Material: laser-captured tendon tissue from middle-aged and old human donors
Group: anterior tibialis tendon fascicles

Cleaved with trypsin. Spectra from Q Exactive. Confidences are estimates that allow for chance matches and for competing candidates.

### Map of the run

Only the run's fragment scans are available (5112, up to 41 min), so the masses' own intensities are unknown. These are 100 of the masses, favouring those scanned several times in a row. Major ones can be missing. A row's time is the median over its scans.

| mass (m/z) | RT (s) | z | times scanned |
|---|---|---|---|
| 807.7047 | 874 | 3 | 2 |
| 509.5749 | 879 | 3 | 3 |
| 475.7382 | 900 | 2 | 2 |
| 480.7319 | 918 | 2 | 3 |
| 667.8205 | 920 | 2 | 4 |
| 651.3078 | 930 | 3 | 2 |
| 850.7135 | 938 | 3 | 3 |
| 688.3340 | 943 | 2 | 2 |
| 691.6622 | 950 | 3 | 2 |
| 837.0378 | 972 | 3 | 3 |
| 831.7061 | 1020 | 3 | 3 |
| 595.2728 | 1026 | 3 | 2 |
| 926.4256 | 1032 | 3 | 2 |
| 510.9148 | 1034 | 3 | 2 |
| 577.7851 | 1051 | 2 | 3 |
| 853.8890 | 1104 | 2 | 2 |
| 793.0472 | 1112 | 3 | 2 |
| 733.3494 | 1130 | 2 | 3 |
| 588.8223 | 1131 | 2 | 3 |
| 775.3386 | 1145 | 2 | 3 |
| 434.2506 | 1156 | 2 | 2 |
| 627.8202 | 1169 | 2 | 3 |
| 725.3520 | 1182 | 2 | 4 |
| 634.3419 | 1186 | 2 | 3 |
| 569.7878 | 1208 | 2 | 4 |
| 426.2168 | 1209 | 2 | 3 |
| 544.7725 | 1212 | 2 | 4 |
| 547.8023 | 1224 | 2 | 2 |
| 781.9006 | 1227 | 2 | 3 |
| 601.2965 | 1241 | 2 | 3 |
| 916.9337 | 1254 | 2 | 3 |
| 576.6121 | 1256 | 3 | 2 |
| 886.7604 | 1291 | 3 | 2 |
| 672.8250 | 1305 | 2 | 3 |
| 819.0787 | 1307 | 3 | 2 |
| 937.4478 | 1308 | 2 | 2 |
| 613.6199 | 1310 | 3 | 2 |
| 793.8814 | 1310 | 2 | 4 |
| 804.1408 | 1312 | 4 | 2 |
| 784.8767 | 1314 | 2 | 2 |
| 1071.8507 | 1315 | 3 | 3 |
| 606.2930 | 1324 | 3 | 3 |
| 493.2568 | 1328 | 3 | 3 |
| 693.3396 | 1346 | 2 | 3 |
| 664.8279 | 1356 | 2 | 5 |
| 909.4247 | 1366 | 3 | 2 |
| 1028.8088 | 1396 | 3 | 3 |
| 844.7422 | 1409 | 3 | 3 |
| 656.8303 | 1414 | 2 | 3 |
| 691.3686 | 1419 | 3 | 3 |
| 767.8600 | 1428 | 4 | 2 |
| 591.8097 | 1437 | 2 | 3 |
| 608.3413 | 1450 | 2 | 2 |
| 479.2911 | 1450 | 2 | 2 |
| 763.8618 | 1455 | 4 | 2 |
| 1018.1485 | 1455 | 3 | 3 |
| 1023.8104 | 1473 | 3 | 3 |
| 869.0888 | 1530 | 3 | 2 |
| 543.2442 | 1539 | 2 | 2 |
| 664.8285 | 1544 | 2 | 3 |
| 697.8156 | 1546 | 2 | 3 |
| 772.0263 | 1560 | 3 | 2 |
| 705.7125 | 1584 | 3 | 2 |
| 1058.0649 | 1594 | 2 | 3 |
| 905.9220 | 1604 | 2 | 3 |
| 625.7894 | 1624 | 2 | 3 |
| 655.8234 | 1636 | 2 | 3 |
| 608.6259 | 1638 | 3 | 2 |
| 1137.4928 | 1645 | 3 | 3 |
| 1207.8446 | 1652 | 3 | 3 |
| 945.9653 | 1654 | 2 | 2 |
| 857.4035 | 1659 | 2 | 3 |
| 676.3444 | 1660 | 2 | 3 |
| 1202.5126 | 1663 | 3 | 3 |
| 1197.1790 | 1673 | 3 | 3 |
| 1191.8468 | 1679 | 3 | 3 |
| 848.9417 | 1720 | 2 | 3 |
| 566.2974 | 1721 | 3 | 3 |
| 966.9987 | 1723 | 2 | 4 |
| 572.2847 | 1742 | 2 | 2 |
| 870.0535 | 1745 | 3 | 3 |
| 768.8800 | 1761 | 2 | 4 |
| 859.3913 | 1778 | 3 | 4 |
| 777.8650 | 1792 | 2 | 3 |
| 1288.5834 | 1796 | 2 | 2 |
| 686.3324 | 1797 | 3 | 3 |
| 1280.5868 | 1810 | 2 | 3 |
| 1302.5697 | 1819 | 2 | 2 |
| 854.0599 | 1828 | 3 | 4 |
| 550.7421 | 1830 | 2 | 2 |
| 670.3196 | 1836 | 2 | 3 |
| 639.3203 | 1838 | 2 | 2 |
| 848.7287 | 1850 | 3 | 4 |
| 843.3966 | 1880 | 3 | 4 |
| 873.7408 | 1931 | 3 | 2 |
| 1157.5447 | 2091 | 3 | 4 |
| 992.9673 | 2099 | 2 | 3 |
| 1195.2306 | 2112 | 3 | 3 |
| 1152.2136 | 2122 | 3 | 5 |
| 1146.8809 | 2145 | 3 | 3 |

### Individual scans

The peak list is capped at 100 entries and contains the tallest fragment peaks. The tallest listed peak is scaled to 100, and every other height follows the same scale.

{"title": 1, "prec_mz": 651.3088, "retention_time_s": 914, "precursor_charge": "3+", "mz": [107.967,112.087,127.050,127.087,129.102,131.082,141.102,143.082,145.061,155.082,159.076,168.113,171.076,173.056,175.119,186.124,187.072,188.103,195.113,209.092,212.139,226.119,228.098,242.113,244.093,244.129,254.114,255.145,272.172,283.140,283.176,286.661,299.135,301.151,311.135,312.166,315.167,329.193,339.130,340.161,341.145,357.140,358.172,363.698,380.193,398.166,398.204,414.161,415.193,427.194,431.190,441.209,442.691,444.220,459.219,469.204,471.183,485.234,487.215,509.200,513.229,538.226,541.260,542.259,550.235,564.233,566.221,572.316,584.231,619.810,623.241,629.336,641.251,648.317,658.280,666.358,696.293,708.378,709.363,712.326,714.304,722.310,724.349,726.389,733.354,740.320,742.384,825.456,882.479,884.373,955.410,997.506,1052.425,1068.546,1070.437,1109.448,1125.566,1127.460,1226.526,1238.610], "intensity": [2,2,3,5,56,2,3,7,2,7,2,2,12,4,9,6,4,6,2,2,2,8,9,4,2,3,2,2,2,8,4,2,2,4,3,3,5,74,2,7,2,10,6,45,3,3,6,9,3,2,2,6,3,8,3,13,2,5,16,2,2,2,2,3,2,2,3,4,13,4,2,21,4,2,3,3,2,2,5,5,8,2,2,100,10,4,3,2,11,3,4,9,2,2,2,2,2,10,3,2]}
Matched peaks: 175.119 is y1 +R; 272.172 is y2 +P; 329.193 is y3 +G; 444.220 is y4 +D; 572.316 is y5 +K; 286.661 is y5^2; 629.336 is y6 +G; 726.389 is y7 +P; 363.698 is y7^2; 825.456 is y8 +V; 882.479 is y9 +G; 997.506 is y10 +D; 1068.546 is y11 +A; 1125.566 is y12 +G; 1238.610 is y13 +P[+15.9949]; 619.810 is y13^2; 648.317 is y14^2 +G; 733.354 is y16^2 +P[+15.9949]G; 173.056 is b2 +GD; 301.151 is b3 +K; 358.172 is b4 +G; 487.215 is b5 +E; 714.304 is b8 +P[+15.9949]GG; 884.373 is b10 +P[+15.9949]G; 442.691 is b10^2; 955.410 is b11 +A; 1070.437 is b12 +D; 1127.460 is b13 +G; 564.233 is b13^2; 1226.526 is b14 +V; 255.145 is y2-NH3; 312.166 is y3-NH3; 427.194 is y4-NH3; 708.378 is y7-H2O; 709.363 is y7-NH3; 724.349 is y16-H2O^2; 283.140 is b3-H2O; 340.161 is b4-H2O; 341.145 is b4-NH3; 171.076 is b4-NH3^2; 469.204 is b5-H2O; 696.293 is b8-H2O; 1052.425 is b12-H2O; 1109.448 is b13-H2O; 145.061 is a2; 459.219 is a5; 127.087 is int PG-CO; 155.082 is int PG; 159.076 is int GE-CO; 186.124 is int KG; 187.072 is int GE; 228.098 is int P[+15.9949]GG; 242.113 is int P[+15.9949]GA; 244.093 is int GAD; 244.129 is int DK; 283.176 is int PGK; 299.135 is int GP[+15.9949]GA; 315.167 is int KGE; 357.140 is int GEP[+15.9949]G; 398.166 is int P[+15.9949]GGP[+15.9949]G; 398.204 is int PGKD; 414.161 is int P[+15.9949]GADG; 513.229 is int P[+15.9949]GADGV; 112.087 is R-NH3 immonium
Assignment: GDKGEP[+15.9949]GGP[+15.9949]GADGVPGKDGPR
Probability correct: 75%
Other contenders: none close

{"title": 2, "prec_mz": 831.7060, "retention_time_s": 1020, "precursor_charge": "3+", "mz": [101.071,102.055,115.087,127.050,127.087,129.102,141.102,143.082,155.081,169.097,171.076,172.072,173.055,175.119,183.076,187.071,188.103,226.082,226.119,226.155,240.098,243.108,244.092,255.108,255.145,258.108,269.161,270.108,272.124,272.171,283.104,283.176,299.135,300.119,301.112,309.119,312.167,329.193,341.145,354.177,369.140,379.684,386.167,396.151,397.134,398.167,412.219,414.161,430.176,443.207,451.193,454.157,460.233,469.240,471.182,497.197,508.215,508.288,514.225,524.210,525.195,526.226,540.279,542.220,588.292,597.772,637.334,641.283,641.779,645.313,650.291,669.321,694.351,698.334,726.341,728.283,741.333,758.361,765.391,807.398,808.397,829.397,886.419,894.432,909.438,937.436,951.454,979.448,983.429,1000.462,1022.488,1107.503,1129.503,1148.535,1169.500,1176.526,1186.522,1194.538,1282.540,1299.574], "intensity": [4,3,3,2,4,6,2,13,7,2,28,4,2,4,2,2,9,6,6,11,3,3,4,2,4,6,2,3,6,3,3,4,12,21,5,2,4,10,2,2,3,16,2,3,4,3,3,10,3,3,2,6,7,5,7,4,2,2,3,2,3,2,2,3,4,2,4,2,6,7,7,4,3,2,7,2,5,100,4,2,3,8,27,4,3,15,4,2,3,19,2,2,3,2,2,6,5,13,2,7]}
Matched peaks: 175.119 is y1 +R; 272.171 is y2 +P; 329.193 is y3 +G; 460.233 is y4 +M; 588.292 is y5 +Q; 645.313 is y6 +G; 758.361 is y7 +P[+15.9949]; 379.684 is y7^2; 829.397 is y8 +A; 886.419 is y9 +G; 1000.462 is y10 +N; 1129.503 is y11 +E; 1186.522 is y12 +G; 1299.574 is y13 +P[+15.9949]; 650.291 is y13^2; 173.055 is b2 +GD; 244.092 is b3 +A; 301.112 is b4 +G; 398.167 is b5 +P; 526.226 is b7 +AG; 808.397 is b10 +PKG; 937.436 is b11 +E; 1107.503 is b13 +P[+15.9949]G; 1194.538 is b14 +S; 597.772 is b14^2; 255.145 is y2-NH3; 312.167 is y3-NH3; 443.207 is y4-NH3; 741.333 is y7-NH3; 983.429 is y10-NH3; 1169.500 is y12-NH3; 1282.540 is y13-NH3; 641.283 is y13-H2O^2; 641.779 is y13-NH3^2; 226.082 is b3-H2O; 283.104 is b4-H2O; 451.193 is b6-H2O; 508.215 is b7-H2O; 1176.526 is b14-H2O; 909.438 is a11; 127.087 is int GP-CO; 141.102 is int PA-CO; 143.082 is int P[+15.9949]G-CO; 155.081 is int GP; 169.097 is int PA; 171.076 is int P[+15.9949]G; 172.072 is int NG; 187.071 is int DA; 226.119 is int AGP; 226.155 is int PK; 240.098 is int P[+15.9949]GS-H2O; 243.108 is int NGA; 258.108 is int P[+15.9949]GS; 283.176 is int GPK; 299.135 is int P[+15.9949]GQ; 300.119 is int GEP[+15.9949]; 341.145 is int DAGP; 412.219 is int PKGE; 414.161 is int P[+15.9949]GEN; 430.176 is int P[+15.9949]GQM; 471.182 is int P[+15.9949]GENG; 508.288 is int PAGPKG; 542.220 is int P[+15.9949]GENGA; 101.071 is Q immonium; 102.055 is E immonium
Assignment: GDAGPAGPKGEP[+15.9949]GSP[+15.9949]GENGAP[+15.9949]GQMGPR
Probability correct: 75%
Other contenders: none close

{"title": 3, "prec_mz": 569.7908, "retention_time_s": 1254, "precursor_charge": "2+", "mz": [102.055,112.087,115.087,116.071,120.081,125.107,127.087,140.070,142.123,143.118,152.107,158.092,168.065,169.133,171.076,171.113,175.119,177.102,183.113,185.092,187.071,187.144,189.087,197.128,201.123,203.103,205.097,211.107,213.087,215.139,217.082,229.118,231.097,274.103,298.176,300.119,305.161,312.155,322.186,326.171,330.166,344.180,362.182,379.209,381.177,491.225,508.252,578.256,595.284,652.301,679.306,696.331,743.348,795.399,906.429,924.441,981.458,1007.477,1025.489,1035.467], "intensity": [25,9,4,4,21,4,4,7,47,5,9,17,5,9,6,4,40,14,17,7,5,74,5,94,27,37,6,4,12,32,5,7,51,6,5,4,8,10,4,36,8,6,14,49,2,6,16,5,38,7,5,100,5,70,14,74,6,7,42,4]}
Matched peaks: 175.119 is y1 +R; 322.186 is y2 +F; 379.209 is y3 +G; 508.252 is y4 +E; 595.284 is y5 +S; 696.331 is y6 +T; 795.399 is y7 +V; 924.441 is y8 +E; 1025.489 is y9 +T; 215.139 is b2 +IT; 344.180 is b3 +E; 158.092 is y1-NH3; 305.161 is y2-NH3; 362.182 is y3-NH3; 491.225 is y4-NH3; 578.256 is y5-NH3; 679.306 is y6-NH3; 906.429 is y8-H2O; 1007.477 is y9-H2O; 197.128 is b2-H2O; 326.171 is b3-H2O; 187.144 is a2; 171.076 is int TS-H2O; 177.102 is int GF-CO; 183.113 is int VT-H2O; 187.071 is int EG; 189.087 is int TS; 201.123 is int VT; 203.103 is int TE-CO; 205.097 is int GF; 211.107 is int EV-H2O; 213.087 is int TE-H2O; 217.082 is int SE; 229.118 is int EV; 231.097 is int TE; 274.103 is int SEG; 312.155 is int TEV-H2O; 330.166 is int TEV; 102.055 is E immonium; 112.087 is R-NH3 immonium; 120.081 is F immonium
Assignment: ITEVTSEGFR
Probability correct: 99%
Other contenders: none close

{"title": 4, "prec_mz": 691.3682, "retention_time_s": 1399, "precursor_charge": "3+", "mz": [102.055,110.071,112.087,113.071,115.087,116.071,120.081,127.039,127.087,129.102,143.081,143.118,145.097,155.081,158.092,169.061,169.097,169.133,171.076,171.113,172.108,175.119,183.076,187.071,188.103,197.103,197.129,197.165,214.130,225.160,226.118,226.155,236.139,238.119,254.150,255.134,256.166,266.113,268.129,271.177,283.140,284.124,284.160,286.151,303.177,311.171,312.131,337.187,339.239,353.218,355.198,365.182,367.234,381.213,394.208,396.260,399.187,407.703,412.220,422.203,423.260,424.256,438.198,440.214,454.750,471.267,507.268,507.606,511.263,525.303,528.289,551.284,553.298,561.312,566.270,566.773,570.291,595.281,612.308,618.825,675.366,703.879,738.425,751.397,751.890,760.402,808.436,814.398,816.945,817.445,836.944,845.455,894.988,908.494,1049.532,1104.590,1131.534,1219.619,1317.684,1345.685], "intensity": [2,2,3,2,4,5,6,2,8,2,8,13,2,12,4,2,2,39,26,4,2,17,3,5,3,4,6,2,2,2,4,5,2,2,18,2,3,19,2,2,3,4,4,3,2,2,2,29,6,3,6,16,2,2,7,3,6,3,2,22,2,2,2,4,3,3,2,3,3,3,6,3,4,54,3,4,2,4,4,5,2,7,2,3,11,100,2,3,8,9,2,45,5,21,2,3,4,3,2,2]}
Matched peaks: 175.119 is y1 +R; 303.177 is y3 +GA; 471.267 is y5 +PA; 236.139 is y5^2; 528.289 is y6 +G; 738.425 is y8 +PI; 908.494 is y10 +P[+15.9949]G; 454.750 is y10^2; 561.312 is y12^2 +GR; 618.825 is y13^2 +D; 675.366 is y14^2 +I; 703.879 is y15^2 +G; 760.402 is y16^2 +P[+15.9949]; 816.945 is y17^2 +L; 845.455 is y18^2 +G; 894.988 is y19^2 +V; 187.071 is b2 +EG; 284.124 is b3 +P; 440.214 is b5 +VG; 553.298 is b6 +L; 158.092 is y1-NH3; 286.151 is y3-NH3; 511.263 is y6-NH3; 1104.590 is y12-NH3; 1219.619 is y13-NH3; 751.397 is y16-H2O^2; 751.890 is y16-NH3^2; 808.436 is y17-NH3^2; 836.944 is y18-NH3^2; 169.061 is b2-H2O; 266.113 is b3-H2O; 365.182 is b4-H2O; 422.203 is b5-H2O; 102.055 is a1; 412.220 is a5; 525.303 is a6; 127.087 is int GP-CO; 143.081 is int P[+15.9949]G-CO; 143.118 is int GL-CO; 155.081 is int GP; 169.097 is int PA; 169.133 is int PV-CO; 171.076 is int P[+15.9949]G; 171.113 is int GL; 197.129 is int PV; 214.130 is int GR; 226.118 is int GPA; 254.150 is int GPV; 268.129 is int P[+15.9949]GP; 283.140 is int GPAG; 284.160 is int GLP[+15.9949]; 311.171 is int GPVG; 367.234 is int PVGL; 381.213 is int P[+15.9949]GPI; 399.187 is int P[+15.9949]GID; 612.308 is int P[+15.9949]GIDGR; 112.087 is R-NH3 immonium; 817.445 is y17^2 isotope
Assignment: EGPVGLP[+15.9949]GIDGRP[+15.9949]GPIGPAGAR
Probability correct: 75%
Other contenders: none close

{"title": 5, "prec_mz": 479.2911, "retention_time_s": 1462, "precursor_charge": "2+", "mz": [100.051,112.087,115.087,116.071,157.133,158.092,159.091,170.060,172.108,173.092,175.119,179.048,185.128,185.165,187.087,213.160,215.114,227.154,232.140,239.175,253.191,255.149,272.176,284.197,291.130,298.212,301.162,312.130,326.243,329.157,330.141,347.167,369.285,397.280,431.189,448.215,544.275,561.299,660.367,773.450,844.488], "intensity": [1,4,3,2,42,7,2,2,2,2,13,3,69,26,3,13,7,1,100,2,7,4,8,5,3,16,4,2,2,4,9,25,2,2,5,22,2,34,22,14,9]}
Matched peaks: 175.119 is y1 +R; 232.140 is y2 +G; 347.167 is y3 +D; 448.215 is y4 +T; 561.299 is y5 +I; 660.367 is y6 +V; 773.450 is y7 +L; 844.488 is y8 +A; 185.128 is b2 +IA; 298.212 is b3 +L; 397.280 is b4 +V; 158.092 is y1-NH3; 215.114 is y2-NH3; 329.157 is y3-H2O; 330.141 is y3-NH3; 431.189 is y4-NH3; 544.275 is y5-NH3; 157.133 is a2; 369.285 is a4; 185.165 is int LV-CO; 213.160 is int LV; 284.197 is int ALV; 326.243 is int LVI; 112.087 is R-NH3 immonium
Assignment: IALVITDGR
Probability correct: 99%
Other contenders: none close

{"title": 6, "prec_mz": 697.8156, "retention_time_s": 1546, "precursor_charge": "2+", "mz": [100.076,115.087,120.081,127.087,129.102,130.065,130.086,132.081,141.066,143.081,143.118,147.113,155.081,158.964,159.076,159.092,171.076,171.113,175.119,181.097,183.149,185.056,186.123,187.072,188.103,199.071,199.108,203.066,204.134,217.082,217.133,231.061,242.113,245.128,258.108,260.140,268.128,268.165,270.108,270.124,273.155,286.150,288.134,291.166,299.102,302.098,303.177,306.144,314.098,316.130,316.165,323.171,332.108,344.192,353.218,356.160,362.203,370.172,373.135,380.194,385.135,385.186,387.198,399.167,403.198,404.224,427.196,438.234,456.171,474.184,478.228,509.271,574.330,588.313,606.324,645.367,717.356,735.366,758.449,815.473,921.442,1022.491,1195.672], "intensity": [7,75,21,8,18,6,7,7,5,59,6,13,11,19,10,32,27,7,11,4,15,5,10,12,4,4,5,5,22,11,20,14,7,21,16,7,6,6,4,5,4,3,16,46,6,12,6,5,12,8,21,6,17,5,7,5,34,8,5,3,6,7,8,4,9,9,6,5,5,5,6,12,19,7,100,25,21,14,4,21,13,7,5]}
Matched peaks: 147.113 is y1 +K; 204.134 is y2 +G; 291.166 is y3 +S; 362.203 is y4 +A; 509.271 is y5 +F; 606.324 is y6 +P; 735.366 is y7 +E; 921.442 is y8 +W; 1022.491 is y9 +T; 143.081 is b2 +AA; 258.108 is b3 +D; 373.135 is b4 +D; 474.184 is b5 +T; 129.102 is y1-H2O; 130.086 is y1-NH3; 186.123 is y2-H2O; 273.155 is y3-H2O; 344.192 is y4-H2O; 588.313 is y6-H2O; 717.356 is y7-H2O; 456.171 is b5-H2O; 115.087 is a2; 141.066 is int AS-H2O; 159.076 is int AS; 187.072 is int AD; 199.071 is int DT-H2O; 203.066 is int DD-CO; 217.082 is int DT; 217.133 is int PF-CO; 231.061 is int DD; 245.128 is int PF; 260.140 is int TW-CO; 270.124 is int TW-H2O; 288.134 is int TW; 302.098 is int ADD; 306.144 is int FAS; 314.098 is int DDT-H2O; 316.130 is int WE; 316.165 is int PFA; 332.108 is int DDT; 403.198 is int PFAS; 120.081 is F immonium; 159.092 is W immonium
Assignment: AADDTWEPFASGK
Probability correct: 99%
Other contenders: none close

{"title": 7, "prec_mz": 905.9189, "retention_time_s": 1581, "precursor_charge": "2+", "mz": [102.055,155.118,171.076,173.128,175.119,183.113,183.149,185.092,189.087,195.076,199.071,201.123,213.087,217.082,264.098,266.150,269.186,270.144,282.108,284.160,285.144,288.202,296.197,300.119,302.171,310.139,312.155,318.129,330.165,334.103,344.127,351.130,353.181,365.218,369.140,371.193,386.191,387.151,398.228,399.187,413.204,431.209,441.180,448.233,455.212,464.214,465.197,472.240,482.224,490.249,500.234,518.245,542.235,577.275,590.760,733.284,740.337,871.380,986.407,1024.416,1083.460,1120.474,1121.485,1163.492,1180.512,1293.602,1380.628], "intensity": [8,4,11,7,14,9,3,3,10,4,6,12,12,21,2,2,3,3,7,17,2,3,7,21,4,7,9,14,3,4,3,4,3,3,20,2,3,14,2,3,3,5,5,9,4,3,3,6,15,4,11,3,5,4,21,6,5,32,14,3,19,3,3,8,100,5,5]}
Matched peaks: 175.119 is y1 +R; 288.202 is y2 +L; 448.233 is y3 +C[+57.0215]; 577.275 is y4 +E; 740.337 is y5 +Y; 871.380 is y6 +M; 986.407 is y7 +D; 1083.460 is y8 +P; 542.235 is y8^2; 1180.512 is y9 +P; 590.760 is y9^2; 1293.602 is y10 +L; 1380.628 is y11 +S; 201.123 is b2 +IS; 330.165 is b3 +E; 431.209 is b4 +T; 518.245 is b5 +S; 1163.492 is y9-NH3; 183.113 is b2-H2O; 312.155 is b3-H2O; 413.204 is b4-H2O; 500.234 is b5-H2O; 173.128 is a2; 302.171 is a3; 490.249 is a5; 171.076 is int TS-H2O; 185.092 is int PD-CO; 189.087 is int TS; 199.071 is int SE-H2O; 213.087 is int PD; 217.082 is int SE; 300.119 is int SET-H2O; 310.139 is int PPD; 318.129 is int SET; 344.127 is int PDM; 441.180 is int PPDM; 733.284 is int PPDMYE; 102.055 is E immonium
Assignment: ISETSLPPDMYEC[+57.0215]LR
Probability correct: 99%
Other contenders: none close

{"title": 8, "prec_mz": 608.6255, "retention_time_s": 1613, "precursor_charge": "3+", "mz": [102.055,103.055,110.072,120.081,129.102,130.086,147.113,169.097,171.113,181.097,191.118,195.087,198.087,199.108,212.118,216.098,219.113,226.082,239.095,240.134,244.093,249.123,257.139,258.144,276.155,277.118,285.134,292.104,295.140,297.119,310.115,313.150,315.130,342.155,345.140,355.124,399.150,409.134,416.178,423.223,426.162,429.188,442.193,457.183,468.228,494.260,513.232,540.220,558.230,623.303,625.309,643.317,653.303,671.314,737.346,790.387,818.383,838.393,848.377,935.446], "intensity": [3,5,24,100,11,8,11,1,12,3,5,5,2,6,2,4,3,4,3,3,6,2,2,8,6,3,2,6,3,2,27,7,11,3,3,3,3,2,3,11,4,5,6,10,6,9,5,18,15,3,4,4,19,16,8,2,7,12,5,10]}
Matched peaks: 147.113 is y1 +K; 276.155 is y2 +E; 423.223 is y3 +F; 212.118 is y3^2; 494.260 is y4 +A; 623.303 is y5 +E; 737.346 is y6 +N; 838.393 is y7 +T; 935.446 is y8 +P; 468.228 is y8^2; 310.115 is b3 +DGH; 457.183 is b4 +F; 558.230 is b5 +T; 671.314 is b6 +L; 818.383 is b7 +F; 129.102 is y1-H2O; 130.086 is y1-NH3; 258.144 is y2-H2O; 625.309 is y11-NH3^2; 292.104 is b3-H2O; 540.220 is b5-H2O; 653.303 is b6-H2O; 429.188 is a4; 643.317 is a6; 790.387 is a7; 169.097 is int AP; 171.113 is int PT-CO; 181.097 is int PT-H2O; 191.118 is int FA-CO; 195.087 is int GH; 198.087 is int TN-H2O; 199.108 is int PT; 216.098 is int TN; 219.113 is int FA; 226.082 is int NE-H2O; 244.093 is int NE; 249.123 is int FT; 257.139 is int HF-CO; 277.118 is int FE; 285.134 is int HF; 295.140 is int PTN-H2O; 297.119 is int NEA-H2O; 313.150 is int PTN; 315.130 is int NEA; 342.155 is int GHF; 345.140 is int TNE; 416.178 is int TNEA; 442.193 is int PTNE; 513.232 is int PTNEA; 102.055 is E immonium; 110.072 is H immonium; 120.081 is F immonium
Assignment: DGHFTLFAPTNEAFEK
Probability correct: 99%
Other contenders: none close

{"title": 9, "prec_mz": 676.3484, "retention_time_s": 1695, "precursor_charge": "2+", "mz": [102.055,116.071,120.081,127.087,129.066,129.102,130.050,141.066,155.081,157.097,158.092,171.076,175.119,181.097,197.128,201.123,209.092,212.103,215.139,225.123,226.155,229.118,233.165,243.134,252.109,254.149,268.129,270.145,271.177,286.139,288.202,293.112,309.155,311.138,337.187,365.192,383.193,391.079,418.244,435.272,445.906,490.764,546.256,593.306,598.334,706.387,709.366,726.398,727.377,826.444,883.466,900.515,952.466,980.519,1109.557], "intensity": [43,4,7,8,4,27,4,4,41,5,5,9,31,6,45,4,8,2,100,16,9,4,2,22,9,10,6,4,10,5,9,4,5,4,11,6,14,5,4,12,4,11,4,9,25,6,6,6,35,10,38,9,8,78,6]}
Matched peaks: 175.119 is y1 +R; 288.202 is y2 +I; 435.272 is y3 +F; 598.334 is y4 +Y; 727.377 is y5 +E; 826.444 is y6 +V; 883.466 is y7 +G; 980.519 is y8 +P; 490.764 is y8^2; 1109.557 is y9 +E; 243.134 is b2 +EL; 158.092 is y1-NH3; 271.177 is y2-NH3; 418.244 is y3-NH3; 709.366 is y5-H2O; 225.123 is b2-H2O; 102.055 is a1; 215.139 is a2; 127.087 is int PG-CO; 129.102 is int GV-CO; 155.081 is int PG; 157.097 is int GV; 201.123 is int VE-CO; 229.118 is int VE; 254.149 is int PGV; 268.129 is int GVE-H2O; 286.139 is int GVE; 293.112 is int EY; 311.138 is int YF; 383.193 is int EPGV; 546.256 is int PGVEY; 120.081 is F immonium
Assignment: ELEPGVEYFIR
Probability correct: 99%
Other contenders: none close

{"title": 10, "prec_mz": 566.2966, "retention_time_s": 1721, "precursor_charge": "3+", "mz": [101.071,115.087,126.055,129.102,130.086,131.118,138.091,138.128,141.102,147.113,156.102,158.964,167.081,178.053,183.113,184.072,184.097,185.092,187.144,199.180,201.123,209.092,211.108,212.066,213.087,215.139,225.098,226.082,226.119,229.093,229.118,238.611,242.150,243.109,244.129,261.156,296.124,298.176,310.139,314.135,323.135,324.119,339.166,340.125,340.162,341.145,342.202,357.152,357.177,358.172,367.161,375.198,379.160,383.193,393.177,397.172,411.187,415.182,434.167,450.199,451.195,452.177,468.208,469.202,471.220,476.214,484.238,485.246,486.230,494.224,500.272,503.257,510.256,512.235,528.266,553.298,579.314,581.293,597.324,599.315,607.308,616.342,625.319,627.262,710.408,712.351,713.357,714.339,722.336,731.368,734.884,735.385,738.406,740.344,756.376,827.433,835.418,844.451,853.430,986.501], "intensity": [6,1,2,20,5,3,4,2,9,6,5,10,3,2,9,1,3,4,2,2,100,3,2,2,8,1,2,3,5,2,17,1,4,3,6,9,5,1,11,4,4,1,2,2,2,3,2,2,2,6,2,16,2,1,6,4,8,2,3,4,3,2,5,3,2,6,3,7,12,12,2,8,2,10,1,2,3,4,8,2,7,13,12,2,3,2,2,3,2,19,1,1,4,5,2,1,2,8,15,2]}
Matched peaks: 147.113 is y1 +K; 261.156 is y2 +N; 375.198 is y3 +N; 503.257 is y4 +Q; 616.342 is y5 +L; 731.368 is y6 +D; 844.451 is y7 +L; 734.884 is y13^2; 229.118 is b2 +DL; 740.344 is b7; 853.430 is b8 +L; 129.102 is y1-H2O; 130.086 is y1-NH3; 244.129 is y2-NH3; 358.172 is y3-NH3; 485.246 is y4-H2O; 486.230 is y4-NH3; 599.315 is y5-NH3; 713.357 is y6-H2O; 714.339 is y6-NH3; 827.433 is y7-NH3; 211.108 is b2-H2O; 722.336 is b7-H2O; 835.418 is b8-H2O; 201.123 is a2; 298.176 is a3; 712.351 is a7; 185.092 is int PD-CO; 187.144 is int TL-CO; 213.087 is int PD; 215.139 is int TL; 229.093 is int NN; 242.150 is int LQ; 243.109 is int QN; 296.124 is int PDT-H2O; 310.139 is int PPD; 314.135 is int PDT; 342.202 is int LLD; 357.152 is int QNN; 357.177 is int DLQ; 411.187 is int PPDT; 415.182 is int PDTT; 471.220 is int DLQN; 512.235 is int PPDTT; 528.266 is int PDTTL; 625.319 is int PPDTTL; 101.071 is Q immonium; 735.385 is y13^2 isotope
Assignment: DLPPDTTLLDLQNNK
Probability correct: 99%
Other contenders: none close

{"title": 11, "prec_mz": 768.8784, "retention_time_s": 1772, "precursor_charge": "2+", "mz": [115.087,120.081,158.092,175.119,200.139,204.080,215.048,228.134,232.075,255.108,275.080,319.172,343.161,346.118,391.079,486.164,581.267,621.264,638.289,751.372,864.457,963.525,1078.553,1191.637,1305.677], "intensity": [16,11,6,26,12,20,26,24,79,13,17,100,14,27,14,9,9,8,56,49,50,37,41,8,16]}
Matched peaks: 175.119 is y1 +R; 319.172 is y3 +GS; 581.267 is y5 +FD; 638.289 is y6 +G; 751.372 is y7 +L; 864.457 is y8 +I; 963.525 is y9 +V; 1078.553 is y10 +D; 1191.637 is y11 +L; 1305.677 is y12 +N; 232.075 is b2 +AC[+57.0215]; 346.118 is b3 +N; 158.092 is y1-NH3; 621.264 is y6-NH3; 204.080 is a2; 200.139 is int NL-CO; 228.134 is int NL; 275.080 is int C[+57.0215]N; 343.161 is int NLD; 120.081 is F immonium
Assignment: AC[+57.0215]NLDVILGFDGSR
Probability correct: 99%
Other contenders: none close

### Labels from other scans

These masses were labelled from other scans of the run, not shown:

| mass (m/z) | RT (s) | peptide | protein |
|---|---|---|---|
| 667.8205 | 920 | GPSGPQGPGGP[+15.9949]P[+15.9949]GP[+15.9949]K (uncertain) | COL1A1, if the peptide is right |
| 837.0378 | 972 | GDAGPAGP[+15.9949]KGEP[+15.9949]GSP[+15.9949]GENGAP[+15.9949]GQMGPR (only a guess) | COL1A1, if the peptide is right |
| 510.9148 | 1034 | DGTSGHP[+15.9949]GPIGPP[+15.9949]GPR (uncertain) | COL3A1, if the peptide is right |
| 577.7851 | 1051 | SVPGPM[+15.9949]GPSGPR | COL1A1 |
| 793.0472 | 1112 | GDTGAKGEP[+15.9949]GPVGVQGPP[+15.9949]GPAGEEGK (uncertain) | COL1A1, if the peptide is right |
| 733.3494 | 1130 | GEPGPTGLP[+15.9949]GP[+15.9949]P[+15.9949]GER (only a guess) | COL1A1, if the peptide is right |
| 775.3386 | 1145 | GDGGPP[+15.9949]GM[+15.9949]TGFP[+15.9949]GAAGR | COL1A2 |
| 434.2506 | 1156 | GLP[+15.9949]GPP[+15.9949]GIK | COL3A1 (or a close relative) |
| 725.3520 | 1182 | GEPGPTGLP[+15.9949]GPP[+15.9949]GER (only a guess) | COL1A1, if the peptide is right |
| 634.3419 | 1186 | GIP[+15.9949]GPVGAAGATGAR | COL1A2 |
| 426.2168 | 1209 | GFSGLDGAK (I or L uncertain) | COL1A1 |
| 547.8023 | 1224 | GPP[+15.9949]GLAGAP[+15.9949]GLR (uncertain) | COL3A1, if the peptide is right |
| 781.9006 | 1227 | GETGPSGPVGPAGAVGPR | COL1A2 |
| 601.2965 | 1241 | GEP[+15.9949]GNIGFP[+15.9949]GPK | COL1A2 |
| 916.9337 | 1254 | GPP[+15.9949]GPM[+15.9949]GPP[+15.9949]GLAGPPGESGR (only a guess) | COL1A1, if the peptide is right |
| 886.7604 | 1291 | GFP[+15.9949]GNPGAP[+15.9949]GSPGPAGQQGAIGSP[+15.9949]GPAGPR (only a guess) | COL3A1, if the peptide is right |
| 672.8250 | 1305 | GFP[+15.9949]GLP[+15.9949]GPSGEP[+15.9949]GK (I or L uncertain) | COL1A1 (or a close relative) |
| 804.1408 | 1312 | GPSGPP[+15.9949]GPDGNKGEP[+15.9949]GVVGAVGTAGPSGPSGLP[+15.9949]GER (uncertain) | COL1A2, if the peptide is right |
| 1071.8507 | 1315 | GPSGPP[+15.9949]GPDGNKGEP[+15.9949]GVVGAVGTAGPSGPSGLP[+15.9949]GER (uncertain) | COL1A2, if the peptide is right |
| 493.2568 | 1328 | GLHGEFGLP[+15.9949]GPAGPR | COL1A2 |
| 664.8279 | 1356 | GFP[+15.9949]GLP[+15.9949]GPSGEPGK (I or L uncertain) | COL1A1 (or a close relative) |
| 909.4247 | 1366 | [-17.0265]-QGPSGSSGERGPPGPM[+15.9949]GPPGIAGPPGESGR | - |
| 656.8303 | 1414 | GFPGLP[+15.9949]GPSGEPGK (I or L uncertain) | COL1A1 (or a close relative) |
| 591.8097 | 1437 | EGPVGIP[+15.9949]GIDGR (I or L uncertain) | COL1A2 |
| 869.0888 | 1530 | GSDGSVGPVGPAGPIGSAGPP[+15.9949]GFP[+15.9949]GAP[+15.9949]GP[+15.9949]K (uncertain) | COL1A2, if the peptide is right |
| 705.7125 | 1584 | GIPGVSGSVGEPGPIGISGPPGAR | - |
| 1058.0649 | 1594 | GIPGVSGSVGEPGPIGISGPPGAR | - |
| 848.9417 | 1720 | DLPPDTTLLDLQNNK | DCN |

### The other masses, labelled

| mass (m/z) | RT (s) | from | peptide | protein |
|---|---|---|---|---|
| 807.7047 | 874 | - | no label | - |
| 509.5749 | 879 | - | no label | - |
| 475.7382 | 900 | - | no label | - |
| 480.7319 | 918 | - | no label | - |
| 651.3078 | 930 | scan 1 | GDKGEP[+15.9949]GGP[+15.9949]GADGVPGKDGPR (uncertain) | COL3A1, if the peptide is right |
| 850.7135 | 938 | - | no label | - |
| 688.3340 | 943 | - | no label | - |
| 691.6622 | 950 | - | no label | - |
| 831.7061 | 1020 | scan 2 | GDAGPAGPKGEP[+15.9949]GSP[+15.9949]GENGAP[+15.9949]GQMGPR (uncertain) | COL1A1, if the peptide is right |
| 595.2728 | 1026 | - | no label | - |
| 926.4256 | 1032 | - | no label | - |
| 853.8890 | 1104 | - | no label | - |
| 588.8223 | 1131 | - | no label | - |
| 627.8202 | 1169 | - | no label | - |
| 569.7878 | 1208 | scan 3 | ITEVTSEGFR | COL12A1 |
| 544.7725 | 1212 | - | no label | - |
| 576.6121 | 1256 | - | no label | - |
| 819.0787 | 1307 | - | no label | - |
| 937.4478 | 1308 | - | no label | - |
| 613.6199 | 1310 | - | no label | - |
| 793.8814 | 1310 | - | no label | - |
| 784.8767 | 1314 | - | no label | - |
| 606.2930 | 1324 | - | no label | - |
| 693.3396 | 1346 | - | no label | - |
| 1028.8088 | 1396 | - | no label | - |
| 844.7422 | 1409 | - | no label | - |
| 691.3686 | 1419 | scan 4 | EGPVGLP[+15.9949]GIDGRP[+15.9949]GPIGPAGAR (uncertain) | COL1A2, if the peptide is right |
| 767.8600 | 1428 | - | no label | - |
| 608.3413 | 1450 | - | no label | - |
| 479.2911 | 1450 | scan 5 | IALVITDGR | COL6A1 |
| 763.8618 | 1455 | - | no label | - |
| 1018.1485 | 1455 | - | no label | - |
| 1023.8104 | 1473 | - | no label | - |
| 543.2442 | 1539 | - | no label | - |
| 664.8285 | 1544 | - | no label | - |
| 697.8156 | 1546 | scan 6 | AADDTWEPFASGK | TTR |
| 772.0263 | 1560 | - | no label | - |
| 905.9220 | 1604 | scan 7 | ISETSLPPDMYEC[+57.0215]LR | LUM |
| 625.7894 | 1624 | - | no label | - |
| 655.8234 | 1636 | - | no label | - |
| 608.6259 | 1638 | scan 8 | DGHFTLFAPTNEAFEK | POSTN |
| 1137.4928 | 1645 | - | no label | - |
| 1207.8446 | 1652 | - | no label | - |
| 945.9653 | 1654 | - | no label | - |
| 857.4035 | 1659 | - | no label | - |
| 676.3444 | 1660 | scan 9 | ELEPGVEYFIR | TNC |
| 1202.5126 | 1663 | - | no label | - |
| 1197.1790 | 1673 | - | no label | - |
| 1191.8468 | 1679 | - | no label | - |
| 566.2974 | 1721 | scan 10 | DLPPDTTLLDLQNNK | DCN |
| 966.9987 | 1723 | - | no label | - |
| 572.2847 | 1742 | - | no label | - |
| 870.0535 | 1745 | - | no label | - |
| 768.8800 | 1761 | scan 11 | AC[+57.0215]NLDVILGFDGSR | COL6A3 |
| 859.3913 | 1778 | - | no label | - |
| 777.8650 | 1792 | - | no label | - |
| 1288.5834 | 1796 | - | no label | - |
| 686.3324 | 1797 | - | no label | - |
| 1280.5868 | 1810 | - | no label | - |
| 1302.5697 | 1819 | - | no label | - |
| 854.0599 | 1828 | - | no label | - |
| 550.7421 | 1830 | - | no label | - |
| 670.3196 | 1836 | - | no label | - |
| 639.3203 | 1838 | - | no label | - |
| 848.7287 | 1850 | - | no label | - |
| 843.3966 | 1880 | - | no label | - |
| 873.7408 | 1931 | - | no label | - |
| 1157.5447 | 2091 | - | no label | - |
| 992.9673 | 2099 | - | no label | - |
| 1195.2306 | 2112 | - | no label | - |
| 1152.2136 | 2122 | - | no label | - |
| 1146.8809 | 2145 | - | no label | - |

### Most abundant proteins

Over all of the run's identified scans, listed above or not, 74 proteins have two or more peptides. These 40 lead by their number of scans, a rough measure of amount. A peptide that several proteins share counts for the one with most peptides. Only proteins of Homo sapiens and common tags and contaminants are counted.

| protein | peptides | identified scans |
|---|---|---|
| Collagen alpha-1(I) chain (COL1A1, P02452) | 61 | 170 |
| Collagen alpha-2(I) chain (COL1A2, P08123) | 58 | 149 |
| Collagen alpha-1(III) chain (COL3A1, P02461) | 46 | 115 |
| Collagen alpha-3(VI) chain (COL6A3, P12111) | 71 | 93 |
| Collagen alpha-1(XII) chain (COL12A1, Q99715) | 62 | 70 |
| Albumin (ALB, P02768) | 29 | 38 |
| Cartilage oligomeric matrix protein (COMP, P49747) | 21 | 31 |
| Fibrillin-1 (FBN1, P35555) | 23 | 27 |
| Decorin (DCN, P07585) | 16 | 26 |
| Collagen alpha-1(VI) chain (COL6A1, P12109) | 14 | 23 |
| Vimentin (VIM, P08670) | 19 | 22 |
| Collagen alpha-2(VI) chain (COL6A2, P12110) | 16 | 22 |
| Cartilage intermediate layer protein 2 (CILP2, Q8IUL8) | 15 | 20 |
| Cartilage intermediate layer protein 1 (CILP, O75339) | 14 | 20 |
| Keratin, type I cytoskeletal 10 (KRT10, P13645), a common contaminant | 16 | 18 |
| Prolargin (PRELP, P51888) | 11 | 18 |
| Keratin, type II cytoskeletal 1 (KRT1, P04264), a common contaminant | 15 | 16 |
| Biglycan (BGN, P21810) | 11 | 15 |
| Fibromodulin (FMOD, Q06828) | 8 | 15 |
| Tenascin (TNC, P24821) | 13 | 14 |
| Fibronectin (FN1, P02751) | 12 | 13 |
| Lumican (LUM, P51884) | 8 | 13 |
| Collagen alpha-2(V) chain (COL5A2, P05997) | 12 | 12 |
| Keratin, type II cytoskeletal 2 epidermal (KRT2, P35908), a common contaminant | 11 | 12 |
| Immunoglobulin gamma-1 heavy chain (P0DOX5) (or a close relative) | 8 | 11 |
| Periostin (POSTN, Q15063) | 8 | 10 |
| Thrombospondin-4 (THBS4, P35443) | 8 | 10 |
| Myocilin (MYOC, Q99972) | 8 | 9 |
| Collagen alpha-1(V) chain (COL5A1, P20908) | 7 | 9 |
| Transforming growth factor-beta-induced protein ig-h3 (TGFBI, Q15582) | 7 | 8 |
| Serum amyloid P-component (APCS, P02743) | 7 | 8 |
| Immunoglobulin kappa constant (IGKC, P01834) (or a close relative) | 4 | 8 |
| Prelamin-A/C (LMNA, P02545) | 6 | 7 |
| Transthyretin (TTR, P02766) | 5 | 7 |
| Actin, cytoplasmic 1 (ACTB, P60709) (or a close relative) | 6 | 6 |
| Collagen alpha-1(XIV) chain (COL14A1, Q05707) | 6 | 6 |
| Thrombospondin-1 (THBS1, P07996) | 6 | 6 |
| Mimecan (OGN, P20774) | 6 | 6 |
| Asporin (ASPN, Q9BXN1) | 6 | 6 |
| Complement C3 (C3, P01024) | 4 | 5 |